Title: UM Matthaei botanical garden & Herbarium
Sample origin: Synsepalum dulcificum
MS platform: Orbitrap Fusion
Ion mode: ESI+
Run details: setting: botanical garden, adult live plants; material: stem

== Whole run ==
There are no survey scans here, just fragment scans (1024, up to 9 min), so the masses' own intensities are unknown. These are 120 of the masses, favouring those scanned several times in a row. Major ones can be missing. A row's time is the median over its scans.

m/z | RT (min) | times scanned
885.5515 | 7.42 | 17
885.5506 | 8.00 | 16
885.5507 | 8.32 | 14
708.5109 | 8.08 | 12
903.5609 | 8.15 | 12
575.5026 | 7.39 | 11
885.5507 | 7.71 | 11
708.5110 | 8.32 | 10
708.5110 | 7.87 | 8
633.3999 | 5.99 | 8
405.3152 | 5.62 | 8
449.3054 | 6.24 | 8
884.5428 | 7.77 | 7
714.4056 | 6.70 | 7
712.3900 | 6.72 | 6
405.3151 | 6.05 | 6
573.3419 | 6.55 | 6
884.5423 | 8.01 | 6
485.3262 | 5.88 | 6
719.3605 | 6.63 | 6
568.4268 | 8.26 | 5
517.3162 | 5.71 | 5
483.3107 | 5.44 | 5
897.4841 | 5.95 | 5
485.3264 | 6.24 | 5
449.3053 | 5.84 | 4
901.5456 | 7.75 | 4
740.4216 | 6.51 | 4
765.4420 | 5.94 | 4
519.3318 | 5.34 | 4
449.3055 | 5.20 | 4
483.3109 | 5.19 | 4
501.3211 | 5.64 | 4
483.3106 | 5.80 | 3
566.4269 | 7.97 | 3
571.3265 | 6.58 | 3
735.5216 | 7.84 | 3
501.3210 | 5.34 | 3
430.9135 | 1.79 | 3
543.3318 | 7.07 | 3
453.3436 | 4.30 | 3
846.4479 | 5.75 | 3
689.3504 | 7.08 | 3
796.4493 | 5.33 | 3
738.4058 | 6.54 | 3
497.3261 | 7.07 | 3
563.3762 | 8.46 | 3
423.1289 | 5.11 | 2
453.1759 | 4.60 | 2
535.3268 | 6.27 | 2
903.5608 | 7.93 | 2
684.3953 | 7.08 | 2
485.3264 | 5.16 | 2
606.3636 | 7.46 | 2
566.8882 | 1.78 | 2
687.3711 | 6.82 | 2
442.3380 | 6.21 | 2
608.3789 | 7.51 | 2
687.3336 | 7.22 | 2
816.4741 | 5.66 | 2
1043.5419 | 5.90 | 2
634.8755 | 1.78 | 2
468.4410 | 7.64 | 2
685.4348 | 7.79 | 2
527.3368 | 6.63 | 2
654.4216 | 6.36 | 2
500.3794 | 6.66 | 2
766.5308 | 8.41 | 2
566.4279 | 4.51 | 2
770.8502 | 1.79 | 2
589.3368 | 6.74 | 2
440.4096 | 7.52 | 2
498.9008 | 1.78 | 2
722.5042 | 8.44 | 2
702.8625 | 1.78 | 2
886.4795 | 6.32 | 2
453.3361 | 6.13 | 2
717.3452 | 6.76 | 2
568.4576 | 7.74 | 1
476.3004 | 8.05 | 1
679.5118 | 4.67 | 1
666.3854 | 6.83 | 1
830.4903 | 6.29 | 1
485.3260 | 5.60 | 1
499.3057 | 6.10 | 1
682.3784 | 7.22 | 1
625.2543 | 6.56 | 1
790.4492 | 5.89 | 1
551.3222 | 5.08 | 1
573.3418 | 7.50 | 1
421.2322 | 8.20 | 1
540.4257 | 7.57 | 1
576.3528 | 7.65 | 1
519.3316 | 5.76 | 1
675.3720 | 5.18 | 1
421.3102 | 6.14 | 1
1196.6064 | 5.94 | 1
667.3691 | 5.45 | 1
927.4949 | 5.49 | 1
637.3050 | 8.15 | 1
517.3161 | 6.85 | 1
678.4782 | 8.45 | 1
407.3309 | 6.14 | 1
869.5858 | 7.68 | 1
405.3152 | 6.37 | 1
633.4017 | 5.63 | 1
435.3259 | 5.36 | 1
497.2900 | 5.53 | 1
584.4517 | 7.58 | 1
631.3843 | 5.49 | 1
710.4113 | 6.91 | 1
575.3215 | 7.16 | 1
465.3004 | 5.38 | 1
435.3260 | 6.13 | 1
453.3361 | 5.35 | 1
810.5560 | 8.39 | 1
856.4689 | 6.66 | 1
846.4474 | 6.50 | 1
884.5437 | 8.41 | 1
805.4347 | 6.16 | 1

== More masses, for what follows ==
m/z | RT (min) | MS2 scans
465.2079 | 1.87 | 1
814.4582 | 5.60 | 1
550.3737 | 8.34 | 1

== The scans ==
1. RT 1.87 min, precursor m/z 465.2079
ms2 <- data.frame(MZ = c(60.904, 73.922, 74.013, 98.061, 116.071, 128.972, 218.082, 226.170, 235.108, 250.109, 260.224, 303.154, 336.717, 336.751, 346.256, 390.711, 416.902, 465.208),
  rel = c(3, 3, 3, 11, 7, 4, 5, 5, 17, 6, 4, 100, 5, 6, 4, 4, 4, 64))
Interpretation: [M+H]+ of C19H32N2O11; a weak lead is COC1=C(NC(CCC(N)=O)COC2OC(CO)C(O)C(O)C2O)CC(O)(CO)CC1=O or something close to it. Confidence 0.51.
Candidates for C19H32N2O11 [M+H]+, with the chance of each:
0.38 COC1=C(NC(CCC(N)=O)COC2OC(CO)C(O)C(O)C2O)CC(O)(CO)CC1=O
0.18 COC1=C(NC(CCC(N)=O)COC2C(CO)OC(O)C(O)C2O)CC(O)(CO)CC1=O
0.03 COC1=C(NC(CO)CCC(N)=O)CC(CO)(OC2C(CO)OC(O)C(O)C2O)CC1=O
0.41 other
Fragment ions:
465.208: C19H33N2O11+ precursor
303.154: C13H23N2O6+ (C6H10O5 lost)
250.109: C13H16NO4+
235.108: C12H15N2O3+
218.082: C12H12NO3+
116.071: C5H10NO2+
98.061: C5H8NO+

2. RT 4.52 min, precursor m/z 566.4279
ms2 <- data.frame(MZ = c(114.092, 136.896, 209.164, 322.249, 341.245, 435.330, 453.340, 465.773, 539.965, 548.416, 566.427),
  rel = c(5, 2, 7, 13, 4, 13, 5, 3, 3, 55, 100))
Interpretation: [M+H]+ of C30H55N5O5; best candidate, uncertain: O=C1CCCCCNC(=O)CCCCCNC(=O)CCCCCNC(=O)CCCCCNC(=O)CCCCCN1. Confidence 0.64. Class: Lactams.
Candidates for C30H55N5O5 [M+H]+, with the chance of each:
0.64 O=C1CCCCCNC(=O)CCCCCNC(=O)CCCCCNC(=O)CCCCCNC(=O)CCCCCN1
0.36 other
Fragment ions:
566.427: C30H56N5O5+ precursor
548.416: C30H54N5O4+ (H2O lost)
341.245: C18H33N2O4+
322.249: C18H32N3O2+
209.164: C12H21N2O+
114.092: C6H12NO+

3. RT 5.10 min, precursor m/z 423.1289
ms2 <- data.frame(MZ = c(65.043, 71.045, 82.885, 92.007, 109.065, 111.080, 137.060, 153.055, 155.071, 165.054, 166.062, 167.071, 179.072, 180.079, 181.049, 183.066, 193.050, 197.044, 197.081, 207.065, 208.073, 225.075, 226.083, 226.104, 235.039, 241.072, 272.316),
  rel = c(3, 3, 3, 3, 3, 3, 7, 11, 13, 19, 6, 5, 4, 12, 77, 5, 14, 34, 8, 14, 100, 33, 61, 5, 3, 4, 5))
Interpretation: [M+H]+ of C20H22O10; a weak lead is COc1cc(C(=O)C(CO)Oc2c(OC)cc(C(=O)O)cc2OC)cc(OC)c1O or something close to it. Confidence 0.52.
Candidates for C20H22O10 [M+H]+, with the chance of each:
0.46 COc1cc(C(=O)C(CO)Oc2c(OC)cc(C(=O)O)cc2OC)cc(OC)c1O
0.54 other
Fragment ions:
241.072: C11H13O6+ (C9H10O4 lost)
226.083: C11H14O5+•
225.075: C11H13O5+ (C9H10O5 lost)
208.073: C11H12O4+•
207.065: C11H11O4+
197.081: C10H13O4+
197.044: C9H9O5+
193.050: C10H9O4+
183.066: C9H11O4+
181.049: C9H9O4+
180.079: C10H12O3+•
167.071: C9H11O3+
165.054: C9H9O3+
155.071: C8H11O3+
153.055: C8H9O3+
137.060: C8H9O2+

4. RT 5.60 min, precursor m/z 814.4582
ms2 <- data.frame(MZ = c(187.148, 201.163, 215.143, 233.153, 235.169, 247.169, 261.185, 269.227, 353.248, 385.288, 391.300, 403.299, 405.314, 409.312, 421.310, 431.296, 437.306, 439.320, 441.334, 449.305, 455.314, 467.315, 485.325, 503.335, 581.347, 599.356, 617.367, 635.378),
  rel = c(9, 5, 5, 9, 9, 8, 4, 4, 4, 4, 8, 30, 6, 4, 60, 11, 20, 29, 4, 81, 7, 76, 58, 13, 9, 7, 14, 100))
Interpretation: [M+NH4]+ of C41H64O15; a weak lead is Madlongiside b, CC1(C)CCC2(C(=O)OC3OCC(O)C(O)C3O)CCC3(C)C(=CCC4C5(C)CC(=O)C(OC6OC(CO)C(O)C(O)C6O)C(C)(CO)C5C(O)CC43C)C2C1 or something close to it. Confidence 0.51.
Candidates for C41H64O15 [M+NH4]+, with the chance of each:
0.26 Madlongiside b, CC1(C)CCC2(C(=O)OC3OCC(O)C(O)C3O)CCC3(C)C(=CCC4C5(C)CC(=O)C(OC6OC(CO)C(O)C(O)C6O)C(C)(CO)C5C(O)CC43C)C2C1
0.06 CC1(C=O)CCC2(C(=O)OC3OC(CO)C(O)C(O)C3O)CCC3(C)C(=CCC4C5(C)CC(O)C(OC6OCC(O)C(O)C6O)C(C)(CO)C5CCC43C)C2C1
0.68 other
Fragment ions:
635.378: C35H55O10+ (C6H13NO5 lost)
617.367: C35H53O9+ (C6H15NO6 lost)
503.335: C30H47O6+
485.325: C30H45O5+
467.315: C30H43O4+
455.314: C29H43O4+
439.320: C29H43O3+
437.306: C29H41O3+
431.296: C30H39O2+
421.310: C29H41O2+
405.314: C29H41O+
403.299: C29H39O+
391.300: C28H39O+
385.288: C29H37+
353.248: C24H33O2+
269.227: C20H29+
261.185: C17H25O2+
247.169: C16H23O2+
235.169: C15H23O2+
233.153: C15H21O2+
215.143: C15H19O+

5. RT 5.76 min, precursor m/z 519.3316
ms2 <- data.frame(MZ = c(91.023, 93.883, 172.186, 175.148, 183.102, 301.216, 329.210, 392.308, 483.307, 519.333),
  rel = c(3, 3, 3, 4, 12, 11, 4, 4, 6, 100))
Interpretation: [M+H]+ of C30H46O7; a weak lead is CC1(C)CCC2(C(=O)O)CCC3(C)C(=CCC4C5(C)CC(O)C(O)C(C)(C(=O)O)C5CCC43C)C2C1O or something close to it. A better scan would help confirm this. Confidence 0.52.
Fragment ions:
519.333: C30H47O7+ precursor
392.308: C28H40O+•
329.210: C21H29O3+ (C9H18O4 lost)
301.216: C20H29O2+
183.102: C10H15O3+

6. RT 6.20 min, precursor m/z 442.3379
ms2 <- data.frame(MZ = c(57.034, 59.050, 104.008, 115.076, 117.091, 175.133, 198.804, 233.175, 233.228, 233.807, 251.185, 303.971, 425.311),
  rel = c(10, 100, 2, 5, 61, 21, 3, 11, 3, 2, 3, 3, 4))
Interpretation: Likely PPG (7), CC(O)COC(C)COC(C)COC(C)COC(C)COC(C)COC(C)CO (C21H44O8, [M+NH4]+). Confidence 0.86.
Candidates for C21H44O8 [M+NH4]+, with the chance of each:
0.86 PPG (7), CC(O)COC(C)COC(C)COC(C)COC(C)COC(C)COC(C)CO
0.03 CC(O)COCC(C)OCC(C)OCC(C)OCC(C)OCC(C)OCC(C)O
0.11 other
Fragment ions:
425.311: C21H45O8+ (NH3 lost)
233.175: C12H25O4+
175.133: C9H19O3+
117.091: C6H13O2+
115.076: C6H11O2+
59.050: C3H7O+
57.034: C3H5O+

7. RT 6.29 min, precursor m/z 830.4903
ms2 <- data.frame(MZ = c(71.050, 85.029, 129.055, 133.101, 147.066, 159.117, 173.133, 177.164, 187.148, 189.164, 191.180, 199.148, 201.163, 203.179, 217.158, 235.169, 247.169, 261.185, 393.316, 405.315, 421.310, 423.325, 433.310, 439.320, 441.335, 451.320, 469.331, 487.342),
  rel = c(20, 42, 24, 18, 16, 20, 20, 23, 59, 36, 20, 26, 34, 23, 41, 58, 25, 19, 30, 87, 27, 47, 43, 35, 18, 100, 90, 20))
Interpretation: [M+NH4]+ of C42H68O15; probably 3-Glu-28-Glu-Bayogenin (NMR), CC1(C)CCC2(C(=O)OC3OC(CO)C(O)C(O)C3O)CCC3(C)C(=CCC4C5(C)CC(O)C(OC6OC(CO)C(O)C(O)C6O)C(C)(CO)C5CCC43C)C2C1 or a near isomer. Confidence 0.86.
Fragment ions:
487.342: C30H47O5+
469.331: C30H45O4+
451.320: C30H43O3+
441.335: C29H45O3+
439.320: C29H43O3+
433.310: C30H41O2+
423.325: C29H43O2+
421.310: C29H41O2+
405.315: C29H41O+
393.316: C28H41O+
261.185: C17H25O2+
247.169: C16H23O2+
235.169: C15H23O2+
217.158: C15H21O+
203.179: C15H23+
199.148: C15H19+
191.180: C14H23+
159.117: C12H15+
147.066: C6H11O4+
133.101: C10H13+
129.055: C6H9O3+
85.029: C4H5O2+
71.050: C4H7O+

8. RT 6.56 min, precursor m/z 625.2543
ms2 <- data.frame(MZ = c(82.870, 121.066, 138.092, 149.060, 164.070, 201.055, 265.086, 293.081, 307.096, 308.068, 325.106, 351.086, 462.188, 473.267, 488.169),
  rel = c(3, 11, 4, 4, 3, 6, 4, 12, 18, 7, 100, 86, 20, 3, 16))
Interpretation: C36H36N2O8, [M+H]+: Grossamide or its isomer or an isomer (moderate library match). COc1cc(C2Oc3c(OC)cc(C=CC(=O)NCCc4ccc(O)cc4)cc3C2C(=O)NCCc2ccc(O)cc2)ccc1O.
Fragment ions:
351.086: C20H15O6+
325.106: C19H17O5+
307.096: C19H15O4+
293.081: C18H13O4+
265.086: C17H13O3+
121.066: C8H9O+

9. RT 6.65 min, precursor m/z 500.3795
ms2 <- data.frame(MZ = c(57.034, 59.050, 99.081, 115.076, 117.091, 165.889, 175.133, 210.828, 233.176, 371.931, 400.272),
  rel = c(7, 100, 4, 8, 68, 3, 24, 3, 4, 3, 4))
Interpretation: Likely PPG (8), CC(O)COC(C)COC(C)COC(C)COC(C)COC(C)COC(C)COC(C)CO (C24H50O9, [M+NH4]+). Confidence 0.72. Class: Organooxygen compounds.
Candidates for C24H50O9 [M+NH4]+, with the chance of each:
0.72 PPG (8), CC(O)COC(C)COC(C)COC(C)COC(C)COC(C)COC(C)COC(C)CO
0.06 CC(O)COC(C)COC(C)COC(C)COCC(C)OCC(C)OCC(C)OCC(C)O
0.22 other
Fragment ions:
233.176: C12H25O4+
175.133: C9H19O3+
117.091: C6H13O2+
115.076: C6H11O2+
59.050: C3H7O+
57.034: C3H5O+

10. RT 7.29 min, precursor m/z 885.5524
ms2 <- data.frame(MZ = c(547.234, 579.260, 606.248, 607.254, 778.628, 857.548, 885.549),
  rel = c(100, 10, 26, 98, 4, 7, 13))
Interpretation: [M+H]+ of C55H72N4O6; a weak lead is Pheophytin-b, C=Cc1c(C)c2cc3nc(c4c5[nH]c(cc6nc(cc1[nH]2)C(C=O)=C6CC)c(C)c5C(=O)C4C(=O)OC)C(CCC(=O)OCC=C(C)CCCC(C)CCCC(C)CCCC(C)C)C3C or something close to it. Confidence 0.67.
Fragment ions:
885.549: C55H73N4O6+ precursor
607.254: C35H35N4O6+
606.248: C35H34N4O6+•
579.260: C34H35N4O5+
547.234: C33H31N4O4+

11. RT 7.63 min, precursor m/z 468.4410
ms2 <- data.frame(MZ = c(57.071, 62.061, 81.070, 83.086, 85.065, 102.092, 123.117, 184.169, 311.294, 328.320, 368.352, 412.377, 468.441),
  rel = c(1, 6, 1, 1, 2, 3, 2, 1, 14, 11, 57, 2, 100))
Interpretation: [M+H]+ of C29H57NO3; probably CCCCCCCCCCCCCCCCCC(=O)OCCN1C(C)(C)CC(O)CC1(C)C or a near isomer. Confidence 0.71. Class: Fatty Acyls.
Fragment ions:
468.441: C29H58NO3+ precursor
368.352: C23H46NO2+ (C6H12O lost)
328.320: C20H42NO2+ (C9H16O lost)
311.294: C20H39O2+ (C9H19NO lost)
102.092: C5H12NO+
62.061: C2H8NO+

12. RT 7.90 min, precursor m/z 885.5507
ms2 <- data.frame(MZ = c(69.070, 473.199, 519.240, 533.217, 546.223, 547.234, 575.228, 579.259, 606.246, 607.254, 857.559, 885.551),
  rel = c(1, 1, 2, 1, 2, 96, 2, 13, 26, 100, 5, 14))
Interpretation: [M+H]+ of C55H72N4O6; a weak lead is Pheophytin-b, C=Cc1c(C)c2cc3nc(c4c5[nH]c(cc6nc(cc1[nH]2)C(C=O)=C6CC)c(C)c5C(=O)C4C(=O)OC)C(CCC(=O)OCC=C(C)CCCC(C)CCCC(C)CCCC(C)C)C3C or something close to it. Confidence 0.67. Class: Tetrapyrroles and derivatives.
Fragment ions:
885.551: C55H73N4O6+ precursor
857.559: C54H73N4O5+ (CO lost)
607.254: C35H35N4O6+
606.246: C35H34N4O6+•
579.259: C34H35N4O5+
547.234: C33H31N4O4+

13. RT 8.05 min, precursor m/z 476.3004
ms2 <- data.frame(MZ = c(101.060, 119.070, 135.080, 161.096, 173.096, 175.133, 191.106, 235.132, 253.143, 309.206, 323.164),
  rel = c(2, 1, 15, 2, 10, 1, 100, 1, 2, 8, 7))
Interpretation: Likely CCCCOCCOCC(O)COc1ccc(C(C)(C)c2ccc(OCC3CO3)cc2)cc1 (C27H38O6, [M+NH4]+). Confidence 0.78.
Candidates for C27H38O6 [M+NH4]+, with the chance of each:
0.78 CCCCOCCOCC(O)COc1ccc(C(C)(C)c2ccc(OCC3CO3)cc2)cc1
0.22 other
Fragment ions:
309.206: C18H29O4+ (C9H13NO2 lost)
191.106: C12H15O2+
173.096: C12H13O+
135.080: C9H11O+

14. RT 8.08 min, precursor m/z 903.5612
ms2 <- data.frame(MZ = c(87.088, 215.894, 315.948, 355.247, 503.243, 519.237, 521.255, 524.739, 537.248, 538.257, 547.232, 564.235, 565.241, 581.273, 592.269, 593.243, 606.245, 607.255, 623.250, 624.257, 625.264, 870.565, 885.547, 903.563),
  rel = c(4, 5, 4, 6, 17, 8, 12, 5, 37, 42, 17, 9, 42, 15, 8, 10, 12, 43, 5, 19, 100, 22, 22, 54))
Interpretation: [M+H]+ of C55H74N4O7; a weak lead is C=Cc1c(C)c2cc3nc(c4c5nc(cc6[nH]c(cc1[nH]2)c(C)c6CC)C(C)=C5C(=O)OC4(O)C(=O)OC)C(CCC(=O)OCC=C(C)CCCC(C)CCCC(C)CCCC(C)C)C3C or something close to it. Confidence 0.61.
Fragment ions:
903.563: C55H75N4O7+ precursor
625.264: C35H37N4O7+
624.257: C35H36N4O7+•
623.250: C35H35N4O7+
607.255: C35H35N4O6+
606.245: C35H34N4O6+•
593.243: C34H33N4O6+
592.269: C37H38NO6+
355.247: C20H35O5+

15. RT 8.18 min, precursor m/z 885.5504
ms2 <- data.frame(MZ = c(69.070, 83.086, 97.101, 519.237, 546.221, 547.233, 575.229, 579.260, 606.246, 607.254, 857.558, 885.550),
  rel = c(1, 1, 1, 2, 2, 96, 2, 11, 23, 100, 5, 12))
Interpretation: [M+H]+ of C55H72N4O6; a weak lead is Pheophytin-b, C=Cc1c(C)c2cc3nc(c4c5[nH]c(cc6nc(cc1[nH]2)C(C=O)=C6CC)c(C)c5C(=O)C4C(=O)OC)C(CCC(=O)OCC=C(C)CCCC(C)CCCC(C)CCCC(C)C)C3C or something close to it. Confidence 0.67. Class: Tetrapyrroles and derivatives.
Fragment ions:
885.550: C55H73N4O6+ precursor
857.558: C54H73N4O5+ (CO lost)
607.254: C35H35N4O6+
606.246: C35H34N4O6+•
579.260: C34H35N4O5+
547.233: C33H31N4O4+

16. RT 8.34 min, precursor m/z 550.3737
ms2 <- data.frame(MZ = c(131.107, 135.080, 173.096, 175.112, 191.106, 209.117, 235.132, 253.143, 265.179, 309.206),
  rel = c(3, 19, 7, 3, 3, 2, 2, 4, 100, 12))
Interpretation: [M+NH4]+ of C31H48O7; best candidate, uncertain: CCCCOCCOCC(O)COc1ccc(C(C)(C)c2ccc(OCC(O)COCCCC)cc2)cc1. Confidence 0.65. Class: Benzene and substituted derivatives.
Candidates for C31H48O7 [M+NH4]+, with the chance of each:
0.65 CCCCOCCOCC(O)COc1ccc(C(C)(C)c2ccc(OCC(O)COCCCC)cc2)cc1
0.03 CC(C)COCCOCC(O)COc1ccc(C(C)(C)c2ccc(OCC(O)COCC(C)C)cc2)cc1 (in silico)
0.32 other
Fragment ions:
309.206: C18H29O4+
265.179: C16H25O3+
173.096: C12H13O+
135.080: C9H11O+

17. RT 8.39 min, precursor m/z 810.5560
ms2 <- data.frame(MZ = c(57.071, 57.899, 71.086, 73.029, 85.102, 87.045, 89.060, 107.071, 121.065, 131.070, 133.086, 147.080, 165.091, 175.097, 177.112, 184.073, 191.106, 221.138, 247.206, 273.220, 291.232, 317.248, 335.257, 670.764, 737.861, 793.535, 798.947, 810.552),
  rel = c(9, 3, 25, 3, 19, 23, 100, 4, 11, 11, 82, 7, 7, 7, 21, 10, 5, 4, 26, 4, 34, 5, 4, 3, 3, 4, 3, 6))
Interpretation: [M+NH4]+ of C41H76O14; a weak lead is CCCCCCCCCc1ccc(OCCOCCOCCOCCOCCOCCOCCOCCOCCOCCOCCOCCOCCO)cc1 or something close to it. Confidence 0.52.
Candidates for C41H76O14 [M+NH4]+, with the chance of each:
0.23 CCCCCCCCCc1ccc(OCCOCCOCCOCCOCCOCCOCCOCCOCCOCCOCCOCCOCCO)cc1
0.05 CCCCCCC(C)(C)c1ccc(OCCOCCOCCOCCOCCOCCOCCOCCOCCOCCOCCOCCOCCO)cc1
0.05 CCC(C)CCC(CC)c1ccc(OCCOCCOCCOCCOCCOCCOCCOCCOCCOCCOCCOCCOCCO)cc1
0.03 CCCCCC(C)(CC)c1ccc(OCCOCCOCCOCCOCCOCCOCCOCCOCCOCCOCCOCCOCCO)cc1
0.64 other
Fragment ions:
810.552: C41H80NO14+ precursor
793.535: C41H77O14+ (NH3 lost)
335.257: C21H35O3+
317.248: C21H33O2+
291.232: C19H31O2+
247.206: C17H27O+
221.138: C10H21O5+
191.106: C12H15O2+
177.112: C8H17O4+
175.097: C8H15O4+
165.091: C10H13O2+
147.080: C10H11O+
133.086: C6H13O3+
131.070: C6H11O3+
121.065: C8H9O+
89.060: C4H9O2+
87.045: C4H7O2+
85.102: C6H13+
71.086: C5H11+
57.071: C4H9+

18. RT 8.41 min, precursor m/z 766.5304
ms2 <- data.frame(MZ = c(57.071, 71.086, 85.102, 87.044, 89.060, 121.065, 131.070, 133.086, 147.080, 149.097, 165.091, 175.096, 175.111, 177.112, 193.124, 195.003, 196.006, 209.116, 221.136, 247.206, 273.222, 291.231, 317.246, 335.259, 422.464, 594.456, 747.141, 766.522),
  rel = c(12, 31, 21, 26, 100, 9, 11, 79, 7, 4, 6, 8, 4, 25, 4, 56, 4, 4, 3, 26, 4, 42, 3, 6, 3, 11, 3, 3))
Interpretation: [M+NH4]+ of C39H72O13; a weak lead is CCCCCCCCCc1ccc(OCCOCCOCCOCCOCCOCCOCCOCCOCCOCCOCCOCCO)cc1 or something close to it. Confidence 0.53.
Candidates for C39H72O13 [M+NH4]+, with the chance of each:
0.34 CCCCCCCCCc1ccc(OCCOCCOCCOCCOCCOCCOCCOCCOCCOCCOCCOCCO)cc1
0.10 CCCCCCC(C)(C)c1ccc(OCCOCCOCCOCCOCCOCCOCCOCCOCCOCCOCCOCCO)cc1
0.06 CCC(C)CCC(CC)c1ccc(OCCOCCOCCOCCOCCOCCOCCOCCOCCOCCOCCOCCO)cc1
0.03 CCCCC(CCCC)c1ccc(OCCOCCOCCOCCOCCOCCOCCOCCOCCOCCOCCOCCO)cc1
0.47 other
Fragment ions:
594.456: C31H64NO9+ (C8H12O4 lost)
335.259: C21H35O3+
291.231: C19H31O2+
247.206: C17H27O+
177.112: C8H17O4+
175.096: C8H15O4+
165.091: C10H13O2+
147.080: C10H11O+
133.086: C6H13O3+
131.070: C6H11O3+
121.065: C8H9O+
89.060: C4H9O2+
87.044: C4H7O2+
85.102: C6H13+
71.086: C5H11+
57.071: C4H9+

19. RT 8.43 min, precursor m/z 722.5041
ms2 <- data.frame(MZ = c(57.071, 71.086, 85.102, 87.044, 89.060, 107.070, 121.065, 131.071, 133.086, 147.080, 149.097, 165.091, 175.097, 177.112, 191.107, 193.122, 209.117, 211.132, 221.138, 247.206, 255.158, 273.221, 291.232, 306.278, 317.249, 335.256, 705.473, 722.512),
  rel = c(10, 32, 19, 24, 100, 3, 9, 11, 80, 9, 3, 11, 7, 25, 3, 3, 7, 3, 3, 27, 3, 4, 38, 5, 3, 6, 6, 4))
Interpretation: [M+NH4]+ of C37H68O12; a weak lead is CCCCCCCCCc1ccc(OCCOCCOCCOCCOCCOCCOCCOCCOCCOCCOCCO)cc1 or something close to it. Confidence 0.53.
Candidates for C37H68O12 [M+NH4]+, with the chance of each:
0.37 CCCCCCCCCc1ccc(OCCOCCOCCOCCOCCOCCOCCOCCOCCOCCOCCO)cc1
0.11 CCCCCCC(C)(C)c1ccc(OCCOCCOCCOCCOCCOCCOCCOCCOCCOCCOCCO)cc1
0.06 CCC(C)CCC(CC)c1ccc(OCCOCCOCCOCCOCCOCCOCCOCCOCCOCCOCCO)cc1
0.46 other
Fragment ions:
722.512: C37H72NO12+ precursor
306.278: C20H36NO+
291.232: C19H31O2+
247.206: C17H27O+
209.117: C12H17O3+
177.112: C8H17O4+
175.097: C8H15O4+
165.091: C10H13O2+
147.080: C10H11O+
133.086: C6H13O3+
131.071: C6H11O3+
121.065: C8H9O+
89.060: C4H9O2+
87.044: C4H7O2+
85.102: C6H13+
71.086: C5H11+
57.071: C4H9+

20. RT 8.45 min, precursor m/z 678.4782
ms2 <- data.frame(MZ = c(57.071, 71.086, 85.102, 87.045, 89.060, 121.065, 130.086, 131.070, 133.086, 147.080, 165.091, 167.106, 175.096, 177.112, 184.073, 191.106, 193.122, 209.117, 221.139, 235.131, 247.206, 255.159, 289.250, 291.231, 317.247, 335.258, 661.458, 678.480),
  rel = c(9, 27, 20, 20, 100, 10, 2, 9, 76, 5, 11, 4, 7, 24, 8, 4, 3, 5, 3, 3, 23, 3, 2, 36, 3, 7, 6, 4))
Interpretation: [M+NH4]+ of C35H64O11; a weak lead is CCCCCCCCCc1ccc(OCCOCCOCCOCCOCCOCCOCCOCCOCCOCCO)cc1 or something close to it. Confidence 0.52.
Candidates for C35H64O11 [M+NH4]+, with the chance of each:
0.18 CCCCCCCCCc1ccc(OCCOCCOCCOCCOCCOCCOCCOCCOCCOCCO)cc1
0.14 CCCCCCC(C)(C)c1ccc(OCCOCCOCCOCCOCCOCCOCCOCCOCCOCCO)cc1
0.06 CC(C)CC(C)CC(C)c1ccc(OCCOCCOCCOCCOCCOCCOCCOCCOCCOCCO)cc1
0.62 other
Fragment ions:
678.480: C35H68NO11+ precursor
335.258: C21H35O3+
291.231: C19H31O2+
247.206: C17H27O+
209.117: C12H17O3+
177.112: C8H17O4+
175.096: C8H15O4+
167.106: C10H15O2+
165.091: C10H13O2+
147.080: C10H11O+
133.086: C6H13O3+
131.070: C6H11O3+
121.065: C8H9O+
89.060: C4H9O2+
87.045: C4H7O2+
85.102: C6H13+
71.086: C5H11+
57.071: C4H9+

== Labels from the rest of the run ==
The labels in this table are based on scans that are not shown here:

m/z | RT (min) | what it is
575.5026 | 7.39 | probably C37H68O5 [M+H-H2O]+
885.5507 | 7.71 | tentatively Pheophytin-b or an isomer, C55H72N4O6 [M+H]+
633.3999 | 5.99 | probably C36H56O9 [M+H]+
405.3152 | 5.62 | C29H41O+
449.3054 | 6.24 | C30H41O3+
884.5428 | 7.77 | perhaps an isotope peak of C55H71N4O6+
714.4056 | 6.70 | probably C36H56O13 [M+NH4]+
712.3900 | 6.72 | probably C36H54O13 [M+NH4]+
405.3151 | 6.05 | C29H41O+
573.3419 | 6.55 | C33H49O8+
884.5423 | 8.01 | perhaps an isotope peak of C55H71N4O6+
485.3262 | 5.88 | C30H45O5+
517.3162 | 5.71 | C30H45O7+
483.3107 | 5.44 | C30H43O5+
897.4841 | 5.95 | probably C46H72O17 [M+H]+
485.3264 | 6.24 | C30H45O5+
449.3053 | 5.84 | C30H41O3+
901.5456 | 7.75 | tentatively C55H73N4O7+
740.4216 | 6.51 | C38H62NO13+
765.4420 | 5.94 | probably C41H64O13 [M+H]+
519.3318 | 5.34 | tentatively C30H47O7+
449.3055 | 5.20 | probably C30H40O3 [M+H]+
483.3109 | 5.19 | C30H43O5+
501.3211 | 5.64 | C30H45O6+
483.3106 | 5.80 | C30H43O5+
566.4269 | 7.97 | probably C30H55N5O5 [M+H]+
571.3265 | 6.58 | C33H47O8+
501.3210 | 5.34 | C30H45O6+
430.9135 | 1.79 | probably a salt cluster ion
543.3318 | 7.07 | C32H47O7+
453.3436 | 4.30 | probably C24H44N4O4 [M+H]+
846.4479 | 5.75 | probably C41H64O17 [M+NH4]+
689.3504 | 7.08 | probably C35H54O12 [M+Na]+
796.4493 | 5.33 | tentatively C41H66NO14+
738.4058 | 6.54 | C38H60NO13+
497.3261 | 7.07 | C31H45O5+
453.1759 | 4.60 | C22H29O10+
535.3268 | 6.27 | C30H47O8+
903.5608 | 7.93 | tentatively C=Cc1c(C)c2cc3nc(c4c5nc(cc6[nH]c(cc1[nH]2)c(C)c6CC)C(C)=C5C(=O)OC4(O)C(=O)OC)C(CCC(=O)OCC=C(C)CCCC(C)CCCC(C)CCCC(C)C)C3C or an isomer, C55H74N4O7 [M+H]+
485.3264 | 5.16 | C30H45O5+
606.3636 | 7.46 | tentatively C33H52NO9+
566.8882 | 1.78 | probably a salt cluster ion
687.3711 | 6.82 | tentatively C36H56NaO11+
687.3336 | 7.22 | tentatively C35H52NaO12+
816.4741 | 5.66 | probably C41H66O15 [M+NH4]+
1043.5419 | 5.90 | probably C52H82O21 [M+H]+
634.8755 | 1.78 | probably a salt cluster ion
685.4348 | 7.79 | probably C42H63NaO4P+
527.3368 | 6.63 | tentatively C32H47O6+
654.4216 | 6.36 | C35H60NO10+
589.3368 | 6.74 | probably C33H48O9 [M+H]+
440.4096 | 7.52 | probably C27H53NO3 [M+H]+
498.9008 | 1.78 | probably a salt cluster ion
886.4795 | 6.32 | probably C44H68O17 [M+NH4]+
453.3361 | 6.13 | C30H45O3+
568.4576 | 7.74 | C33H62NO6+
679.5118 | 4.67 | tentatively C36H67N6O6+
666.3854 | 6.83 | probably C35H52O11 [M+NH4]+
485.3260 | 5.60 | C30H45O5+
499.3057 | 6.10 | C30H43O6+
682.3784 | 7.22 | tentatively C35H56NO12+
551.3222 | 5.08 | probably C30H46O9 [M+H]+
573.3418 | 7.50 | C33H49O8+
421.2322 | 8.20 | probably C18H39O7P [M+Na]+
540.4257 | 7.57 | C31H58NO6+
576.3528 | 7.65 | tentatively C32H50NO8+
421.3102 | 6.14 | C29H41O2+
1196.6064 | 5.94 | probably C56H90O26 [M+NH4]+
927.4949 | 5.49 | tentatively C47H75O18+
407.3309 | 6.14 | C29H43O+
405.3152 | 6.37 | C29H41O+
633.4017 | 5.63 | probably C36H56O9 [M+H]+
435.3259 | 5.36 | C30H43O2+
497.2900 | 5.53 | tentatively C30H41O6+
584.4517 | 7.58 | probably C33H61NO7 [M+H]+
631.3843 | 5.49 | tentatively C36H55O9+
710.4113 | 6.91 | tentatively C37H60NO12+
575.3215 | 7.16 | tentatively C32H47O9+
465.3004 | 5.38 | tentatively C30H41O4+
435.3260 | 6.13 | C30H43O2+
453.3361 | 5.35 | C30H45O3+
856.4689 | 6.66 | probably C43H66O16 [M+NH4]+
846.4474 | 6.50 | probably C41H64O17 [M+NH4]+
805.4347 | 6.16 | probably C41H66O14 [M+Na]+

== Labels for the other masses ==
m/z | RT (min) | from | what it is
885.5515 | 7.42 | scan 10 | tentatively Pheophytin-b or an isomer, C55H72N4O6 [M+H]+
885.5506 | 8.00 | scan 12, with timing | tentatively Pheophytin-b or an isomer, C55H72N4O6 [M+H]+, though it may just be [M+H-H2O]+ of the molecule that gives 903.5608 (C55H74N4O7)
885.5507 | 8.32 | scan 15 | tentatively Pheophytin-b or an isomer, C55H72N4O6 [M+H]+
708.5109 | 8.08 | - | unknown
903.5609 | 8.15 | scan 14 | tentatively C=Cc1c(C)c2cc3nc(c4c5nc(cc6[nH]c(cc1[nH]2)c(C)c6CC)C(C)=C5C(=O)OC4(O)C(=O)OC)C(CCC(=O)OCC=C(C)CCCC(C)CCCC(C)CCCC(C)C)C3C or an isomer, C55H74N4O7 [M+H]+
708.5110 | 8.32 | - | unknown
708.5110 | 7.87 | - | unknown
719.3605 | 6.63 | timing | probably [M+Na]+ of the molecule that gives 714.4056 (C36H56O13)
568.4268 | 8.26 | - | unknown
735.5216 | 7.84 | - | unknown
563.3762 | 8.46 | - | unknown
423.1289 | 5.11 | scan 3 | tentatively COc1cc(C(=O)C(CO)Oc2c(OC)cc(C(=O)O)cc2OC)cc(OC)c1O or an isomer, C20H22O10 [M+H]+
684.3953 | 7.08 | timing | probably [M+NH4]+ of the molecule that gives 689.3504 (C35H54O12)
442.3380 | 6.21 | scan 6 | likely PPG (7), C21H44O8 [M+NH4]+, usually a lab contaminant
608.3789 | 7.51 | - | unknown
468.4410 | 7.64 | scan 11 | likely CCCCCCCCCCCCCCCCCC(=O)OCCN1C(C)(C)CC(O)CC1(C)C or an isomer, C29H57NO3 [M+H]+, usually a lab contaminant
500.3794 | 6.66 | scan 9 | likely PPG (8), C24H50O9 [M+NH4]+, usually a lab contaminant
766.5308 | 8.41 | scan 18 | tentatively CCCCCCCCCc1ccc(OCCOCCOCCOCCOCCOCCOCCOCCOCCOCCOCCOCCO)cc1 or an isomer, C39H72O13 [M+NH4]+, usually a lab contaminant
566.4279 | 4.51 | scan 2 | tentatively O=C1CCCCCNC(=O)CCCCCNC(=O)CCCCCNC(=O)CCCCCNC(=O)CCCCCN1, C30H55N5O5 [M+H]+, usually a lab contaminant
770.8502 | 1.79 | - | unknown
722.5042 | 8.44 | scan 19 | tentatively CCCCCCCCCc1ccc(OCCOCCOCCOCCOCCOCCOCCOCCOCCOCCOCCO)cc1 or an isomer, C37H68O12 [M+NH4]+, usually a lab contaminant
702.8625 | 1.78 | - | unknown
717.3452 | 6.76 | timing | probably [M+Na]+ of the molecule that gives 712.3900 (C36H54O13)
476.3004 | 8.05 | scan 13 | likely CCCCOCCOCC(O)COc1ccc(C(C)(C)c2ccc(OCC3CO3)cc2)cc1, C27H38O6 [M+NH4]+, usually a lab contaminant
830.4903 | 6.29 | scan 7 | likely 3-Glu-28-Glu-Bayogenin (NMR) or an isomer, C42H68O15 [M+NH4]+
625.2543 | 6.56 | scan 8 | tentatively Grossamide or its isomer, C36H36N2O8 [M+H]+
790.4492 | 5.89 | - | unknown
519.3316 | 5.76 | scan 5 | tentatively CC1(C)CCC2(C(=O)O)CCC3(C)C(=CCC4C5(C)CC(O)C(O)C(C)(C(=O)O)C5CCC43C)C2C1O or an isomer, C30H46O7 [M+H]+
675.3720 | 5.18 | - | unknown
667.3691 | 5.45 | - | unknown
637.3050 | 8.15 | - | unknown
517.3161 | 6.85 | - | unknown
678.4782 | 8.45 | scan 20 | tentatively CCCCCCCCCc1ccc(OCCOCCOCCOCCOCCOCCOCCOCCOCCOCCO)cc1 or an isomer, C35H64O11 [M+NH4]+, usually a lab contaminant
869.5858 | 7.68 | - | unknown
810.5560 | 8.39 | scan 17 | tentatively CCCCCCCCCc1ccc(OCCOCCOCCOCCOCCOCCOCCOCCOCCOCCOCCOCCOCCO)cc1 or an isomer, C41H76O14 [M+NH4]+, usually a lab contaminant
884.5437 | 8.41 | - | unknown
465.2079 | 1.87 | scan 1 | tentatively COC1=C(NC(CCC(N)=O)COC2OC(CO)C(O)C(O)C2O)CC(O)(CO)CC1=O or an isomer, C19H32N2O11 [M+H]+
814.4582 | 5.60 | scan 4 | tentatively Madlongiside b or an isomer, C41H64O15 [M+NH4]+
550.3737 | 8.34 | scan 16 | tentatively CCCCOCCOCC(O)COc1ccc(C(C)(C)c2ccc(OCC(O)COCCCC)cc2)cc1, C31H48O7 [M+NH4]+, usually a lab contaminant

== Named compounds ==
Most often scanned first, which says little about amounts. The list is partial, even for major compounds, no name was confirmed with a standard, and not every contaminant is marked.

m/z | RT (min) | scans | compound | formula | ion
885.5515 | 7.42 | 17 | tentatively Pheophytin-b or an isomer | C55H72N4O6 | [M+H]+
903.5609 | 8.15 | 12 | tentatively C=Cc1c(C)c2cc3nc(c4c5nc(cc6[nH]c(cc1[nH]2)c(C)c6CC)C(C)=C5C(=O)OC4(O)C(=O)OC)C(CCC(=O)OCC=C(C)CCCC(C)CCCC(C)CCCC(C)C)C3C or an isomer | C55H74N4O7 | [M+H]+
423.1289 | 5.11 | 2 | tentatively COc1cc(C(=O)C(CO)Oc2c(OC)cc(C(=O)O)cc2OC)cc(OC)c1O or an isomer | C20H22O10 | [M+H]+
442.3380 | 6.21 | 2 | likely PPG (7), usually a lab contaminant | C21H44O8 | [M+NH4]+
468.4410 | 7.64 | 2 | likely CCCCCCCCCCCCCCCCCC(=O)OCCN1C(C)(C)CC(O)CC1(C)C or an isomer, usually a lab contaminant | C29H57NO3 | [M+H]+
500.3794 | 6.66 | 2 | likely PPG (8), usually a lab contaminant | C24H50O9 | [M+NH4]+
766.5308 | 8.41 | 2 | tentatively CCCCCCCCCc1ccc(OCCOCCOCCOCCOCCOCCOCCOCCOCCOCCOCCOCCO)cc1 or an isomer, usually a lab contaminant | C39H72O13 | [M+NH4]+
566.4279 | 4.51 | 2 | tentatively O=C1CCCCCNC(=O)CCCCCNC(=O)CCCCCNC(=O)CCCCCNC(=O)CCCCCN1, usually a lab contaminant | C30H55N5O5 | [M+H]+
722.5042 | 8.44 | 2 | tentatively CCCCCCCCCc1ccc(OCCOCCOCCOCCOCCOCCOCCOCCOCCOCCOCCO)cc1 or an isomer, usually a lab contaminant | C37H68O12 | [M+NH4]+
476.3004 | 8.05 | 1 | likely CCCCOCCOCC(O)COc1ccc(C(C)(C)c2ccc(OCC3CO3)cc2)cc1, usually a lab contaminant | C27H38O6 | [M+NH4]+
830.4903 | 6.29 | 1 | likely 3-Glu-28-Glu-Bayogenin (NMR) or an isomer | C42H68O15 | [M+NH4]+
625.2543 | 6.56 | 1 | tentatively Grossamide or its isomer | C36H36N2O8 | [M+H]+
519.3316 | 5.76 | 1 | tentatively CC1(C)CCC2(C(=O)O)CCC3(C)C(=CCC4C5(C)CC(O)C(O)C(C)(C(=O)O)C5CCC43C)C2C1O or an isomer | C30H46O7 | [M+H]+
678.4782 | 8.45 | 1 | tentatively CCCCCCCCCc1ccc(OCCOCCOCCOCCOCCOCCOCCOCCOCCOCCO)cc1 or an isomer, usually a lab contaminant | C35H64O11 | [M+NH4]+
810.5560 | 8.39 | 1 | tentatively CCCCCCCCCc1ccc(OCCOCCOCCOCCOCCOCCOCCOCCOCCOCCOCCOCCOCCO)cc1 or an isomer, usually a lab contaminant | C41H76O14 | [M+NH4]+
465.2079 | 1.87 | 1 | tentatively COC1=C(NC(CCC(N)=O)COC2OC(CO)C(O)C(O)C2O)CC(O)(CO)CC1=O or an isomer | C19H32N2O11 | [M+H]+
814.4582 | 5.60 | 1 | tentatively Madlongiside b or an isomer | C41H64O15 | [M+NH4]+
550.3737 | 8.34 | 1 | tentatively CCCCOCCOCC(O)COc1ccc(C(C)(C)c2ccc(OCC(O)COCCCC)cc2)cc1, usually a lab contaminant | C31H48O7 | [M+NH4]+